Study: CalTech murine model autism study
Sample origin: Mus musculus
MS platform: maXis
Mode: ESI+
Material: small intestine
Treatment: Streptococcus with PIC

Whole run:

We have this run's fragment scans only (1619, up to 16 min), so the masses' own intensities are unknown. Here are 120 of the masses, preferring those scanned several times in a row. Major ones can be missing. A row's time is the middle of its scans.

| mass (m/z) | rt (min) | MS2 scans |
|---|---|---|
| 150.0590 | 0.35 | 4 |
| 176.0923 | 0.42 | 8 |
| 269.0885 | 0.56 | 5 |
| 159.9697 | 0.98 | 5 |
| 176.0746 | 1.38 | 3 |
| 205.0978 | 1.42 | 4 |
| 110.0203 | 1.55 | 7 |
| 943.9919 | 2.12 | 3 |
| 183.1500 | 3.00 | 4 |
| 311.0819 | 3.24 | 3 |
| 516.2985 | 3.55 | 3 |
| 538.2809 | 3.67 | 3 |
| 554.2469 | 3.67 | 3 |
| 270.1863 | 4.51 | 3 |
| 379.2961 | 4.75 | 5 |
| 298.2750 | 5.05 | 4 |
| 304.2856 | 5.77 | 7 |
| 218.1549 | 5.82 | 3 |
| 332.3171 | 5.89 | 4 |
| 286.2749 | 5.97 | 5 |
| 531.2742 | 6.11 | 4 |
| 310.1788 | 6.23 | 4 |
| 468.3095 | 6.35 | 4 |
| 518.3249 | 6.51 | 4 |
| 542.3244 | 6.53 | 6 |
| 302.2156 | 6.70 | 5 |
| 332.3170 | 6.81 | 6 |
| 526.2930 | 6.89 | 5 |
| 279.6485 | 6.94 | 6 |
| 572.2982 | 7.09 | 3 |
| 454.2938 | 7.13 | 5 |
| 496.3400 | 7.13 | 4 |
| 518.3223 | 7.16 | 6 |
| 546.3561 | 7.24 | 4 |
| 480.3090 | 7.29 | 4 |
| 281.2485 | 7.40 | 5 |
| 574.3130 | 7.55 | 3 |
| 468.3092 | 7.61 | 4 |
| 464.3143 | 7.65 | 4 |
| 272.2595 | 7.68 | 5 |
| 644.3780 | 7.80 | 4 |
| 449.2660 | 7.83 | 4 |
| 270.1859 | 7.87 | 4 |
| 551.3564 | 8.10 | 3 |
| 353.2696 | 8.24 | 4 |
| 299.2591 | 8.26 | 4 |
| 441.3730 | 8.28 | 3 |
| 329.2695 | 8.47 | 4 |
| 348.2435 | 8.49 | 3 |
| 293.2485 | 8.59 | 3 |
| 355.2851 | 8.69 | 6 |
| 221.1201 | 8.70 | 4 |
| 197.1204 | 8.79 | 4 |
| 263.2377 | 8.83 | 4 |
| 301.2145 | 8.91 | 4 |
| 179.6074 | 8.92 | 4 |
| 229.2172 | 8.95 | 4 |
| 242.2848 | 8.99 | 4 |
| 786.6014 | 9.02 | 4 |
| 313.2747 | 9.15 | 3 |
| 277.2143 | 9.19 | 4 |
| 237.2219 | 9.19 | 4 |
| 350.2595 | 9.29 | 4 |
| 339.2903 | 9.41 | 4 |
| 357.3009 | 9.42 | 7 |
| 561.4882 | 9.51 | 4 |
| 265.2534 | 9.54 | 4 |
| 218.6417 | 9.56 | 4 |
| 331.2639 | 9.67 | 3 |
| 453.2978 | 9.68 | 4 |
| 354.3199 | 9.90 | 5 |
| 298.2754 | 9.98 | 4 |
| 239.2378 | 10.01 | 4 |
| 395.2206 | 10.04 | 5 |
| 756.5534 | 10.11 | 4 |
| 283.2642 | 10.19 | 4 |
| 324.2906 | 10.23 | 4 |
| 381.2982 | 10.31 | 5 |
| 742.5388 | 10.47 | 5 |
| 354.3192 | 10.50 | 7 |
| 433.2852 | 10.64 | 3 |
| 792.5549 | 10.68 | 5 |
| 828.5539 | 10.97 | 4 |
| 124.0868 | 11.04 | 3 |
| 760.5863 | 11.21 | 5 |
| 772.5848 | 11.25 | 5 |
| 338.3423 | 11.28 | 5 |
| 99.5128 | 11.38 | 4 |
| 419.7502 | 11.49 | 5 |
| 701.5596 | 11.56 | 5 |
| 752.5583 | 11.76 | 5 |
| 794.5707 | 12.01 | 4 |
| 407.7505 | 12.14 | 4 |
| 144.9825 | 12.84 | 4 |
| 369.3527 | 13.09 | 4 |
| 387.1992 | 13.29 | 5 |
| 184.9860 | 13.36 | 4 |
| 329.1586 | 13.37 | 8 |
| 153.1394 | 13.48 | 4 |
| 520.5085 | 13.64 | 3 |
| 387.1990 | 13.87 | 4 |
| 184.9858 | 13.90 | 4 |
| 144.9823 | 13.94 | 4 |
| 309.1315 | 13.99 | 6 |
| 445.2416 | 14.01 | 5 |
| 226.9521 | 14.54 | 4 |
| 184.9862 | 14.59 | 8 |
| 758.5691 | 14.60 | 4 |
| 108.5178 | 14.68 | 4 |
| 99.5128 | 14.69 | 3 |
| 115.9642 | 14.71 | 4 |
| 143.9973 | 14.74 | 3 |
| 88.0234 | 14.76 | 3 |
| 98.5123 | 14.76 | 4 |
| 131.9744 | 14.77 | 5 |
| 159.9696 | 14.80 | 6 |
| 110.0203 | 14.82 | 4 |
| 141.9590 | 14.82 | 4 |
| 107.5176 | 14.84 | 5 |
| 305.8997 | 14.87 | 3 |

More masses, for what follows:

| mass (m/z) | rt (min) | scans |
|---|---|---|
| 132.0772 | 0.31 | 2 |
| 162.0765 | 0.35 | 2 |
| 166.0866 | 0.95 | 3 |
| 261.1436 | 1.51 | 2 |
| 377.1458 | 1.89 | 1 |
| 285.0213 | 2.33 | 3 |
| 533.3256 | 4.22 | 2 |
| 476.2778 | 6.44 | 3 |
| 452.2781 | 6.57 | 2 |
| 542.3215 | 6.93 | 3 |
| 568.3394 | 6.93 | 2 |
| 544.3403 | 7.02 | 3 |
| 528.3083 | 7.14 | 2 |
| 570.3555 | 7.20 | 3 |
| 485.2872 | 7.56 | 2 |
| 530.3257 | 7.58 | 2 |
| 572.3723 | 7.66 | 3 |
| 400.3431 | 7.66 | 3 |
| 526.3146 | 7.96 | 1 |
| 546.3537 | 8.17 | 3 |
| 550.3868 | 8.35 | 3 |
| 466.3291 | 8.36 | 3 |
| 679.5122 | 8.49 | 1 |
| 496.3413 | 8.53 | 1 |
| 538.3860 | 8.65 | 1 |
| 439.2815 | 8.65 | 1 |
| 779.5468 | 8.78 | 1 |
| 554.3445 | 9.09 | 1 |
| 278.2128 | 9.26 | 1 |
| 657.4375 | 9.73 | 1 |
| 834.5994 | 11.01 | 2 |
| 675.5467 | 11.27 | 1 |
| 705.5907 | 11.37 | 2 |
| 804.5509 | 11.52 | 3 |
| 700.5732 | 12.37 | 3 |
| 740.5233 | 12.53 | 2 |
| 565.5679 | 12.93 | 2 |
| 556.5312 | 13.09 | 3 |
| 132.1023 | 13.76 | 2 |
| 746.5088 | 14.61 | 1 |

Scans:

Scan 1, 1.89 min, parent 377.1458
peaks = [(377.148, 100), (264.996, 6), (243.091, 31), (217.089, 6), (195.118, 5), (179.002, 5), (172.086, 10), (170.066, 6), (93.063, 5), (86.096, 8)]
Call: [M+H]+ of C17H20N4O6; best candidate, uncertain: Riboflavin, Cc1cc2nc3c(=O)[nH]c(=O)nc-3n(CC(O)C(O)C(O)CO)c2cc1C.

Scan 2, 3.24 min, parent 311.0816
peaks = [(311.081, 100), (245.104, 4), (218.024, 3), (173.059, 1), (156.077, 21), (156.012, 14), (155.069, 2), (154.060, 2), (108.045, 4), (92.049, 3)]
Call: Level 2: Sulfadimethoxine | C12H14N4O4S | [M+H]+ | COc1cc(NS(=O)(=O)c2ccc(N)cc2)nc(OC)n1 Alternative with the same formula: Sulfadoxine (COc1ncnc(NS(=O)(=O)c2ccc(N)cc2)c1OC).
Peak assignments: 311.081 = C12H15N4O4S+ precursor; 245.104 = C12H13N4O2+ (H2O2S lost); 218.024 = C6H8N3O4S+ (C6H7N lost); 156.077 = C6H10N3O2+; 156.012 = C6H6NO2S+; 108.045 = C6H6NO+; 92.049 = C6H6N+

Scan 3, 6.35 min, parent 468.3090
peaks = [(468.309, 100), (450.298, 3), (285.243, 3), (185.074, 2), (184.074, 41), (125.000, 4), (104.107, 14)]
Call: lysophosphatidylcholine; LPC 14:0; C22H46NO7P; [M+H]+. The spectrum gives chain length, not branching or attachment site.
Peak assignments: 468.309 = C22H47NO7P+ precursor; 450.298 = C22H45NO6P+ (H2O lost); 285.243 = C17H33O3+; 184.074 = C5H15NO4P+; 125.000 = C2H6O4P+; 104.107 = C5H14NO+

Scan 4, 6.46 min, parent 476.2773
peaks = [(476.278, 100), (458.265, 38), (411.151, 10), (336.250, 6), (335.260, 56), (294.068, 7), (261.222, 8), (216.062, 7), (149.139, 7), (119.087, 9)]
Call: LPE 18:3, C23H42NO7P, [M+H]+; lysophosphatidylethanolamine by its class-specific fragments.
Peak assignments: 476.278 = C23H43NO7P+ precursor; 458.265 = C23H41NO6P+ (H2O lost); 335.260 = C21H35O3+; 261.222 = C18H29O+

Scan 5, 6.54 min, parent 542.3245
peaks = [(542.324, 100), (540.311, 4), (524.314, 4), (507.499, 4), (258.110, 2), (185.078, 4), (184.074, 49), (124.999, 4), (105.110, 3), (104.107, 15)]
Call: Level 3: LPC 20:5 | C28H48NO7P | [M+H]+.
Peak assignments: 542.324 = C28H49NO7P+ precursor; 524.314 = C28H47NO6P+ (H2O lost); 258.110 = C8H21NO6P+; 184.074 = C5H15NO4P+; 124.999 = C2H6O4P+; 104.107 = C5H14NO+

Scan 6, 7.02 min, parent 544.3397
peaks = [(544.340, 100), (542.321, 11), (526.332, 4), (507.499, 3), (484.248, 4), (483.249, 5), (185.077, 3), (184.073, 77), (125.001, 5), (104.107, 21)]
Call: Fragments are those of a lysophosphatidylcholine. Mass fits LPC 20:4, C28H50NO7P, as [M+H]+.
Peak assignments: 544.340 = C28H51NO7P+ precursor; 526.332 = C28H49NO6P+ (H2O lost); 184.073 = C5H15NO4P+; 125.001 = C2H6O4P+; 104.107 = C5H14NO+

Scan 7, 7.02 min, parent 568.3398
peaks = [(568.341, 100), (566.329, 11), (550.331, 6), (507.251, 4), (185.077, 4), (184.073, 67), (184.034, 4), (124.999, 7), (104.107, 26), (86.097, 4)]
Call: [M+H]+ of LPC 22:6, C30H50NO7P (rule-based lipid annotation).
Peak assignments: 568.341 = C30H51NO7P+ precursor; 550.331 = C30H49NO6P+ (H2O lost); 104.107 = C5H14NO+; 86.097 = C5H12N+

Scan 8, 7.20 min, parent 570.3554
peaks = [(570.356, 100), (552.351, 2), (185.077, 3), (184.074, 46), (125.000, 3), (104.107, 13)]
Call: Level 3: LPC 22:5 | C30H52NO7P | [M+H]+.
Peak assignments: 570.356 = C30H53NO7P+ precursor; 184.074 = C5H15NO4P+; 125.000 = C2H6O4P+; 104.107 = C5H14NO+

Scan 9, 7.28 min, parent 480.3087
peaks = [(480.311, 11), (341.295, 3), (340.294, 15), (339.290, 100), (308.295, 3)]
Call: Lipid: LPE 18:1 (C23H46NO7P, [M+H]+).
Peak assignments: 480.311 = C23H47NO7P+ precursor; 339.290 = C21H39O3+

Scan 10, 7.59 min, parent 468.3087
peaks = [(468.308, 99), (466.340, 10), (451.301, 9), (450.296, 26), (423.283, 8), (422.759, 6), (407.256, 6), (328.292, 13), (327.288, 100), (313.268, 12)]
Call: Fragments are those of a lysophosphatidylethanolamine. Mass fits LPE 17:0, C22H46NO7P, as [M+H]+.
Peak assignments: 468.308 = C22H47NO7P+ precursor; 407.256 = C20H40O6P+ (C2H7NO lost)

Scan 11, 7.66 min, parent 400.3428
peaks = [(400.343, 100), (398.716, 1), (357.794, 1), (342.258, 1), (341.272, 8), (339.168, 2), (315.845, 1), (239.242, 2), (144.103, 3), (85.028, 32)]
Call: Lipid: CAR 16:0 (C23H45NO4, [M+H]+).
Peak assignments: 400.343 = C23H46NO4+ precursor; 85.028 = C4H5O2+

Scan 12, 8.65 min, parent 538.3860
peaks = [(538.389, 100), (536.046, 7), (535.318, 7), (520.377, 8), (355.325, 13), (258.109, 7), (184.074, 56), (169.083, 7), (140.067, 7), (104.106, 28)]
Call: LPC 19:0, C27H56NO7P, [M+H]+; lysophosphatidylcholine by its class-specific fragments. The spectrum gives chain length, not branching or attachment site.
Peak assignments: 538.389 = C27H57NO7P+ precursor; 520.377 = C27H55NO6P+ (H2O lost); 355.325 = C25H41N+•; 184.074 = C5H15NO4P+

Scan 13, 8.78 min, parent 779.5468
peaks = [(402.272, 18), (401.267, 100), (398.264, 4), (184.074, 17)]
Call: Probably MG 20:4, C23H38O4, as [2M+Na]+. Another ion of the same compound would help confirm this.
Peak assignments: 401.267 = C23H38NaO4+

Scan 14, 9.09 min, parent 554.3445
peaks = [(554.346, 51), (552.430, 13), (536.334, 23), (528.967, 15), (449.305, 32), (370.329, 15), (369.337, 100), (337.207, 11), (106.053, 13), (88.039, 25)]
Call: Tentatively the lipid LPS 20:0 (C26H52NO9P, [M+H]+).
Peak assignments: 554.346 = C26H53NO9P+ precursor; 536.334 = C26H51NO8P+ (H2O lost); 449.305 = C23H46O6P+; 369.337 = C23H45O3+; 88.039 = C3H6NO2+

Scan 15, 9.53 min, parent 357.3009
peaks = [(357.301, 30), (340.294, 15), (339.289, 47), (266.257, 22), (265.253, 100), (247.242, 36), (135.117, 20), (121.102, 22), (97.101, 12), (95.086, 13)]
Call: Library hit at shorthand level: MG 18:1 | C21H40O4 | [M+H]+.
Peak assignments: 357.301 = C21H41O4+ precursor; 339.289 = C21H39O3+ (H2O lost); 265.253 = C18H33O+ (C3H8O3 lost); 247.242 = C18H31+; 135.117 = C10H15+; 121.102 = C9H13+; 97.101 = C7H13+; 95.086 = C7H11+

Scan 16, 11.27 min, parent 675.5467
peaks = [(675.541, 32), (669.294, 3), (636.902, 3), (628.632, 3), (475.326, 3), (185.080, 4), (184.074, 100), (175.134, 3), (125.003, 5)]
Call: [M+H]+ of SM 32:1;O2, C37H75N2O6P (rule-based lipid annotation). Sum composition; the individual chains are not resolved.
Peak assignments: 675.541 = C37H76N2O6P+ precursor; 184.074 = C5H15NO4P+

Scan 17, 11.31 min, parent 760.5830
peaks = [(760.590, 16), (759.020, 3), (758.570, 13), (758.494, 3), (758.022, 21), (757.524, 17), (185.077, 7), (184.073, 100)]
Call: Level 3: PC 34:1 | C42H82NO8P | [M+H]+.
Peak assignments: 760.590 = C42H83NO8P+ precursor; 184.073 = C5H15NO4P+

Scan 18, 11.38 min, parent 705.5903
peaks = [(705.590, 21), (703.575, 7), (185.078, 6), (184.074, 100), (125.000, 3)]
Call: Fragments are those of a sphingomyelin. Mass fits SM 34:0;O2, C39H81N2O6P, as [M+H]+.
Peak assignments: 705.590 = C39H82N2O6P+ precursor; 184.074 = C5H15NO4P+

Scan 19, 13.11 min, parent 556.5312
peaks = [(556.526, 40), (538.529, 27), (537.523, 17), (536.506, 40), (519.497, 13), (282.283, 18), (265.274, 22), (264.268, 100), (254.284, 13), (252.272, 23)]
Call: Probably Cer 34:0;O3, C34H69NO4, as [M+H]+.

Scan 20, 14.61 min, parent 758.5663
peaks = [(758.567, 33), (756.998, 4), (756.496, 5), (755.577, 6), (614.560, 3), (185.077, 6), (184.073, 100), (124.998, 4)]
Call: Level 3: PC 34:2 | C42H80NO8P | [M+H]+.
Peak assignments: 758.567 = C42H81NO8P+ precursor; 184.073 = C5H15NO4P+

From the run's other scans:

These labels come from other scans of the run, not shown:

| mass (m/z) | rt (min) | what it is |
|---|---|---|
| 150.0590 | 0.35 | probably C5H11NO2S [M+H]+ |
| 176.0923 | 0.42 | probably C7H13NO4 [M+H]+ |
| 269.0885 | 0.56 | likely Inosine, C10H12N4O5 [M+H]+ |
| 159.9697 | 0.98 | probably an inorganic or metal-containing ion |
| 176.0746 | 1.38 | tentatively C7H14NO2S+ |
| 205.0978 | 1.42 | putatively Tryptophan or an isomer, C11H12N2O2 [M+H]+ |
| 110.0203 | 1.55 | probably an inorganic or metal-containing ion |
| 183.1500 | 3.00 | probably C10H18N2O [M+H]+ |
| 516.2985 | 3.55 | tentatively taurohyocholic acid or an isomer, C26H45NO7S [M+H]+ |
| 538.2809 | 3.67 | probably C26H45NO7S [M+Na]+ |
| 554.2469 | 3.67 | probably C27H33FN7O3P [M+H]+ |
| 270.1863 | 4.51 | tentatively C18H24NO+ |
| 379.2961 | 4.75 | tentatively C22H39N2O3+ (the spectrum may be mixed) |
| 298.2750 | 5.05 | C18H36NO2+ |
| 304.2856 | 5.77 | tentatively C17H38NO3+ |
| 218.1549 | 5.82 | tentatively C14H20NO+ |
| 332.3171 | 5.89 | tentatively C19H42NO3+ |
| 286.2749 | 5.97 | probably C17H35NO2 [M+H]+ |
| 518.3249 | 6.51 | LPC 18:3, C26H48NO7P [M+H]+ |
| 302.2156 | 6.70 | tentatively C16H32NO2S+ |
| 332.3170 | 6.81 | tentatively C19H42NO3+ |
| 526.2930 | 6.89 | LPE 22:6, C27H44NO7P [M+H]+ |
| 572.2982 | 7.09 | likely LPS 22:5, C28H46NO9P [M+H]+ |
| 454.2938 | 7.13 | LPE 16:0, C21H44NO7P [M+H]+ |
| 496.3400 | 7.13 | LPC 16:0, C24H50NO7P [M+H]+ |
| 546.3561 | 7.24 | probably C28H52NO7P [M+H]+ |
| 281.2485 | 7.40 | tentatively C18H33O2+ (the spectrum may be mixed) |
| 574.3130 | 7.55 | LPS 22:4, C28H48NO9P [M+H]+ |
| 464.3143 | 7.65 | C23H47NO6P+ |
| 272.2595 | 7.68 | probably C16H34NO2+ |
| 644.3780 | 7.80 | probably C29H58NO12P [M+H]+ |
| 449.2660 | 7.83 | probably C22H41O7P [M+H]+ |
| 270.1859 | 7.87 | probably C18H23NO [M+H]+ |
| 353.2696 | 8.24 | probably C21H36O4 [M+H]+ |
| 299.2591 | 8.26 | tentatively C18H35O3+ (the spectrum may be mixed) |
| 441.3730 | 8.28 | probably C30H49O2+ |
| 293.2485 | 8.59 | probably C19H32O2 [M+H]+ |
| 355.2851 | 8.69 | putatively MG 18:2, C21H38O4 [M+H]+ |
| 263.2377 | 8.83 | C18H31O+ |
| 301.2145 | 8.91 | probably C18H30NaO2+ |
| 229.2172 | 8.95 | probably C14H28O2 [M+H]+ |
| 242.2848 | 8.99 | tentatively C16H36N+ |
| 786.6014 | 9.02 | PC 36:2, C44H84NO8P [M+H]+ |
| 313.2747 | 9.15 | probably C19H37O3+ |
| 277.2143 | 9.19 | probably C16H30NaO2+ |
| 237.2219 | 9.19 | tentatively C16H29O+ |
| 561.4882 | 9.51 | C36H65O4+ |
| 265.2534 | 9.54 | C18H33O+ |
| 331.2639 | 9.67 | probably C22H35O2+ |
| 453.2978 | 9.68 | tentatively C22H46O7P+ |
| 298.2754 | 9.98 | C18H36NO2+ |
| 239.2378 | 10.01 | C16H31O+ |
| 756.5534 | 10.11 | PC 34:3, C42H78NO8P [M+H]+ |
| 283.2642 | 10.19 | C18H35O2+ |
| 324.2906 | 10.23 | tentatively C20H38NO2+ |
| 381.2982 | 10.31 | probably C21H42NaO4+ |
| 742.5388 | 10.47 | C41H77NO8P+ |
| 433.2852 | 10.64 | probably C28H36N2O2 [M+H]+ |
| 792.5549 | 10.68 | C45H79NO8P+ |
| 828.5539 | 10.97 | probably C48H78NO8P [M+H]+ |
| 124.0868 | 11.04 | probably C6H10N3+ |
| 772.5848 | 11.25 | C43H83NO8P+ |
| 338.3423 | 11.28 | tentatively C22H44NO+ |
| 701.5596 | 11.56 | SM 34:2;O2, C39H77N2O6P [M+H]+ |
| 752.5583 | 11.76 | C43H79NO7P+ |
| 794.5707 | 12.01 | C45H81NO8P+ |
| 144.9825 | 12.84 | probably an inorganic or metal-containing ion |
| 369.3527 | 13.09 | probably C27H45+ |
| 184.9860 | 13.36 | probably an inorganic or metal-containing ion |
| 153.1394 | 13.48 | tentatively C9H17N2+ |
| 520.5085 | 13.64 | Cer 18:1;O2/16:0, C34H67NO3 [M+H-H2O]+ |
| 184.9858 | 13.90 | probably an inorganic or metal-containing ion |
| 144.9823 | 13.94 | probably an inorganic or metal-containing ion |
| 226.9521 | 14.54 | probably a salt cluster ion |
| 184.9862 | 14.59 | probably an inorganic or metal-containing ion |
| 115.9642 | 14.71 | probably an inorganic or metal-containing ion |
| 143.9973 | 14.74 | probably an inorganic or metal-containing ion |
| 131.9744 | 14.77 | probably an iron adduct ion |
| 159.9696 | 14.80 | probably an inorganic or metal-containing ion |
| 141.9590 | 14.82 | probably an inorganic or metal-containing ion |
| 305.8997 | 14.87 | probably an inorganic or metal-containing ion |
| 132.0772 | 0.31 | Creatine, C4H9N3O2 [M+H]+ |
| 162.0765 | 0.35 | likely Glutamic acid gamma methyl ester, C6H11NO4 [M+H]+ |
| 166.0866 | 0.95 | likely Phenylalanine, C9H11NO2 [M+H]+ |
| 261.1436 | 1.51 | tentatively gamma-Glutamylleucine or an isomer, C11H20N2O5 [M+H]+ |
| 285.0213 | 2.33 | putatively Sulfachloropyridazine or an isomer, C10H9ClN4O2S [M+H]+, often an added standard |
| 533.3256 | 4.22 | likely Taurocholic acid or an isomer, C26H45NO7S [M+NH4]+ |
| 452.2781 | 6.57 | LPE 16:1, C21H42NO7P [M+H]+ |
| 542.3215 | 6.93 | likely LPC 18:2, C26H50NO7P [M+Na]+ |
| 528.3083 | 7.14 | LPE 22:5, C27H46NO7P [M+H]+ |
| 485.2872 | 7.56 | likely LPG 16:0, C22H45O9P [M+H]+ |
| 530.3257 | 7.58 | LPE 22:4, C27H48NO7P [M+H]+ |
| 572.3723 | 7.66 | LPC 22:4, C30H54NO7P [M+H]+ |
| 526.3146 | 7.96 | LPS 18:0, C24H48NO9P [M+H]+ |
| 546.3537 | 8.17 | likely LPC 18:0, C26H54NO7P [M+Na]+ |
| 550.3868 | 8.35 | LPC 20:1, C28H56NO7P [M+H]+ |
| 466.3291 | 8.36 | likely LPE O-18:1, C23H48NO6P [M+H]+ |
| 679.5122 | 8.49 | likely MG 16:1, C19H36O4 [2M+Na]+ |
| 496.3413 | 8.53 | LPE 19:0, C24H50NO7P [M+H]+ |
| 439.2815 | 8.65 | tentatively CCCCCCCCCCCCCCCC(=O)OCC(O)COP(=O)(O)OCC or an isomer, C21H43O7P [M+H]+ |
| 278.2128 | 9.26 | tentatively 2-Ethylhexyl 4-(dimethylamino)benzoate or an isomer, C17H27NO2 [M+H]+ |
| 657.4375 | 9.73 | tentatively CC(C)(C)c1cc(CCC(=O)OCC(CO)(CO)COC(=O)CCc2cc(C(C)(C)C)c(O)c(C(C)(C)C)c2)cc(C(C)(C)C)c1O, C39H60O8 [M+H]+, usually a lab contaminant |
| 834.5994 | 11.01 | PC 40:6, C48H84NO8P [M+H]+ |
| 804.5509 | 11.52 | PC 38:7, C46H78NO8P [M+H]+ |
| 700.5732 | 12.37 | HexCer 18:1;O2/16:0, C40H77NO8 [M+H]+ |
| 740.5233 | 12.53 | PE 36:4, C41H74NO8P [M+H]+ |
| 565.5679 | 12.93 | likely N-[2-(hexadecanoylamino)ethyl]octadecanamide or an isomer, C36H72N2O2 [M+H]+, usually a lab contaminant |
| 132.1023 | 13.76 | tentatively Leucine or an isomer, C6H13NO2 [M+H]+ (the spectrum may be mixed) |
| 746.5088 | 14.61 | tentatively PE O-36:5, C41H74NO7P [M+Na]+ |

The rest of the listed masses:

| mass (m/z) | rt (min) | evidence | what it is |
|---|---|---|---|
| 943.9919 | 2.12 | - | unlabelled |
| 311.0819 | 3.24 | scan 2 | putatively Sulfadimethoxine or an isomer, C12H14N4O4S [M+H]+, often an added standard |
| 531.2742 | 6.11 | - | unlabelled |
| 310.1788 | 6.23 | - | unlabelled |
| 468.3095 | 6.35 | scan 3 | LPC 14:0, C22H46NO7P [M+H]+ |
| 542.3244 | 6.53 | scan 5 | LPC 20:5, C28H48NO7P [M+H]+ |
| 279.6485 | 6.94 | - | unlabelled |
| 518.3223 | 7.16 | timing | probably [M+Na]+ of the molecule that gives 496.3400 (LPC 16:0) |
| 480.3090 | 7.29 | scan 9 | LPE 18:1, C23H46NO7P [M+H]+ |
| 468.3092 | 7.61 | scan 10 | LPE 17:0, C22H46NO7P [M+H]+ |
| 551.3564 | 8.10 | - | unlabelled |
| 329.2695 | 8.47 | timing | probably [M+H]+ of the molecule that gives 679.5122 (likely MG 16:1) |
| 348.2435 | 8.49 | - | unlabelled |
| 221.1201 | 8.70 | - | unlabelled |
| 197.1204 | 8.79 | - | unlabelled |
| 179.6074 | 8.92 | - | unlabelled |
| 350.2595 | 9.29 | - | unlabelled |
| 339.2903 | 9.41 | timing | probably [M+H-H2O]+ of the molecule that gives 357.3009 (putatively MG 18:1) |
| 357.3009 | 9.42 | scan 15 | putatively MG 18:1, C21H40O4 [M+H]+ |
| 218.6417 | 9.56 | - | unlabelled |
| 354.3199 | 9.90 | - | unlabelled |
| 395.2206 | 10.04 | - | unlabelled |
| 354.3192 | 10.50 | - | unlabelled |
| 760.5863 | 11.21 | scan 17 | PC 34:1, C42H82NO8P [M+H]+ |
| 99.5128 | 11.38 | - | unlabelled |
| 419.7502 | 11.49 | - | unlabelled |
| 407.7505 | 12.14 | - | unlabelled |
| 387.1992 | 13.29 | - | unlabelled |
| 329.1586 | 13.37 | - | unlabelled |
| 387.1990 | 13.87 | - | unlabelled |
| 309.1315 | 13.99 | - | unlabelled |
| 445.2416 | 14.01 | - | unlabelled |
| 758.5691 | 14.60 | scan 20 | PC 34:2, C42H80NO8P [M+H]+ |
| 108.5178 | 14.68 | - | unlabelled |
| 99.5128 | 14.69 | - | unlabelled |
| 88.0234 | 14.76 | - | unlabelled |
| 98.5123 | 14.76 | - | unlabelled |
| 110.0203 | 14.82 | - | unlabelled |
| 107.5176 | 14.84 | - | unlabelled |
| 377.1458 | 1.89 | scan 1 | tentatively Riboflavin, C17H20N4O6 [M+H]+ |
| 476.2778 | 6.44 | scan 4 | LPE 18:3, C23H42NO7P [M+H]+ |
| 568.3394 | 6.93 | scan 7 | LPC 22:6, C30H50NO7P [M+H]+ |
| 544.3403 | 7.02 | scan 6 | LPC 20:4, C28H50NO7P [M+H]+ |
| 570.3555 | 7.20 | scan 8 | LPC 22:5, C30H52NO7P [M+H]+ |
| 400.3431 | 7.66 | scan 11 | CAR 16:0, C23H45NO4 [M+H]+ |
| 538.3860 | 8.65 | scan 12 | LPC 19:0, C27H56NO7P [M+H]+ |
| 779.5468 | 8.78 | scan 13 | likely MG 20:4, C23H38O4 [2M+Na]+ |
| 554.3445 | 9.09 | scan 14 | tentatively LPS 20:0, C26H52NO9P [M+H]+ |
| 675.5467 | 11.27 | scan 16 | SM 32:1;O2, C37H75N2O6P [M+H]+ |
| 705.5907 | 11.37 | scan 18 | SM 34:0;O2, C39H81N2O6P [M+H]+ |
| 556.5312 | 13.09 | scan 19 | likely Cer 34:0;O3, C34H69NO4 [M+H]+ |

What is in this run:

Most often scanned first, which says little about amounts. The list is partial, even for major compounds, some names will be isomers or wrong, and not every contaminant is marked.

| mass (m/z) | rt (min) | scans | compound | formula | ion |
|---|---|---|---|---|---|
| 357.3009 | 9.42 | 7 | putatively MG 18:1 | C21H40O4 | [M+H]+ |
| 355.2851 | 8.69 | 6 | putatively MG 18:2 | C21H38O4 | [M+H]+ |
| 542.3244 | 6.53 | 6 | LPC 20:5 | C28H48NO7P | [M+H]+ |
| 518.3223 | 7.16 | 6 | LPC 16:0 | C24H50NO7P | probably [M+Na]+ |
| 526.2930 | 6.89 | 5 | LPE 22:6 | C27H44NO7P | [M+H]+ |
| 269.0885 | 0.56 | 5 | likely Inosine | C10H12N4O5 | [M+H]+ |
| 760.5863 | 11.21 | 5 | PC 34:1 | C42H82NO8P | [M+H]+ |
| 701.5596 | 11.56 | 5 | SM 34:2;O2 | C39H77N2O6P | [M+H]+ |
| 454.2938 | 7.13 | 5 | LPE 16:0 | C21H44NO7P | [M+H]+ |
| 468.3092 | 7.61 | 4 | LPE 17:0 | C22H46NO7P | [M+H]+ |
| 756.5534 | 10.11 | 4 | PC 34:3 | C42H78NO8P | [M+H]+ |
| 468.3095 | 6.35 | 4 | LPC 14:0 | C22H46NO7P | [M+H]+ |
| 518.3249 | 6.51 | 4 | LPC 18:3 | C26H48NO7P | [M+H]+ |
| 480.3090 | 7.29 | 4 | LPE 18:1 | C23H46NO7P | [M+H]+ |
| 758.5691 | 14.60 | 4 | PC 34:2 | C42H80NO8P | [M+H]+ |
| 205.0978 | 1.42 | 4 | putatively Tryptophan or an isomer | C11H12N2O2 | [M+H]+ |
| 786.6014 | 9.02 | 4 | PC 36:2 | C44H84NO8P | [M+H]+ |
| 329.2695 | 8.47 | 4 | likely MG 16:1 | C19H36O4 | probably [M+H]+ |
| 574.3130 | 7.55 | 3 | LPS 22:4 | C28H48NO9P | [M+H]+ |
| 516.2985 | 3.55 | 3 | tentatively taurohyocholic acid or an isomer | C26H45NO7S | [M+H]+ |
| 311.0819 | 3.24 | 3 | putatively Sulfadimethoxine or an isomer, often an added standard | C12H14N4O4S | [M+H]+ |
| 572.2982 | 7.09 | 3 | likely LPS 22:5 | C28H46NO9P | [M+H]+ |
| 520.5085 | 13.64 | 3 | Cer 18:1;O2/16:0 | C34H67NO3 | [M+H-H2O]+ |
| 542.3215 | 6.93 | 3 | likely LPC 18:2 | C26H50NO7P | [M+Na]+ |
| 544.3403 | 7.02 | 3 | LPC 20:4 | C28H50NO7P | [M+H]+ |
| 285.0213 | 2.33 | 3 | putatively Sulfachloropyridazine or an isomer, often an added standard | C10H9ClN4O2S | [M+H]+ |
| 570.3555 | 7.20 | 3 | LPC 22:5 | C30H52NO7P | [M+H]+ |
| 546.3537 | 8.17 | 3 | likely LPC 18:0 | C26H54NO7P | [M+Na]+ |
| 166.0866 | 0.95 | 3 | likely Phenylalanine | C9H11NO2 | [M+H]+ |
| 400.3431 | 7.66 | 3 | CAR 16:0 | C23H45NO4 | [M+H]+ |
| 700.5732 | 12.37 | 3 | HexCer 18:1;O2/16:0 | C40H77NO8 | [M+H]+ |
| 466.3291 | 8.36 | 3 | likely LPE O-18:1 | C23H48NO6P | [M+H]+ |
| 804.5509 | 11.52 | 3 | PC 38:7 | C46H78NO8P | [M+H]+ |
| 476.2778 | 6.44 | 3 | LPE 18:3 | C23H42NO7P | [M+H]+ |
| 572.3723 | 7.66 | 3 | LPC 22:4 | C30H54NO7P | [M+H]+ |
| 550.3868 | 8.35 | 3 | LPC 20:1 | C28H56NO7P | [M+H]+ |
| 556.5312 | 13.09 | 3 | likely Cer 34:0;O3 | C34H69NO4 | [M+H]+ |
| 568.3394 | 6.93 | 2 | LPC 22:6 | C30H50NO7P | [M+H]+ |
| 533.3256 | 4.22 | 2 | likely Taurocholic acid or an isomer | C26H45NO7S | [M+NH4]+ |
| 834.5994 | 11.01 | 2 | PC 40:6 | C48H84NO8P | [M+H]+ |
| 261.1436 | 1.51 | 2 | tentatively gamma-Glutamylleucine or an isomer | C11H20N2O5 | [M+H]+ |
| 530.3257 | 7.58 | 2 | LPE 22:4 | C27H48NO7P | [M+H]+ |
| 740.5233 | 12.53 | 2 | PE 36:4 | C41H74NO8P | [M+H]+ |
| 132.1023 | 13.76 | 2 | tentatively Leucine or an isomer (the spectrum may be mixed) | C6H13NO2 | [M+H]+ |
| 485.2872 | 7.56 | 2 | likely LPG 16:0 | C22H45O9P | [M+H]+ |
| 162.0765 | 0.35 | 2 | likely Glutamic acid gamma methyl ester | C6H11NO4 | [M+H]+ |
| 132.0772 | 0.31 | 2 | Creatine | C4H9N3O2 | [M+H]+ |
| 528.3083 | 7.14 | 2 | LPE 22:5 | C27H46NO7P | [M+H]+ |
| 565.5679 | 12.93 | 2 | likely N-[2-(hexadecanoylamino)ethyl]octadecanamide or an isomer, usually a lab contaminant | C36H72N2O2 | [M+H]+ |
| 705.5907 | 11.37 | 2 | SM 34:0;O2 | C39H81N2O6P | [M+H]+ |
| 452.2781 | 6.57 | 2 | LPE 16:1 | C21H42NO7P | [M+H]+ |
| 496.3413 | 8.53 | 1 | LPE 19:0 | C24H50NO7P | [M+H]+ |
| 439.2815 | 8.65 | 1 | tentatively CCCCCCCCCCCCCCCC(=O)OCC(O)COP(=O)(O)OCC or an isomer | C21H43O7P | [M+H]+ |
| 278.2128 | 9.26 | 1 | tentatively 2-Ethylhexyl 4-(dimethylamino)benzoate or an isomer | C17H27NO2 | [M+H]+ |
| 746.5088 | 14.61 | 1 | tentatively PE O-36:5 | C41H74NO7P | [M+Na]+ |
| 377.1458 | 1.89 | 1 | tentatively Riboflavin | C17H20N4O6 | [M+H]+ |
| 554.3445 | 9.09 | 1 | tentatively LPS 20:0 | C26H52NO9P | [M+H]+ |
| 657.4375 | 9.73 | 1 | tentatively CC(C)(C)c1cc(CCC(=O)OCC(CO)(CO)COC(=O)CCc2cc(C(C)(C)C)c(O)c(C(C)(C)C)c2)cc(C(C)(C)C)c1O, usually a lab contaminant | C39H60O8 | [M+H]+ |
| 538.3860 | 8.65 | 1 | LPC 19:0 | C27H56NO7P | [M+H]+ |
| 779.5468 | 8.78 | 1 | likely MG 20:4 | C23H38O4 | [2M+Na]+ |
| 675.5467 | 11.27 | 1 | SM 32:1;O2 | C37H75N2O6P | [M+H]+ |
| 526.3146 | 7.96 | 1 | LPS 18:0 | C24H48NO9P | [M+H]+ |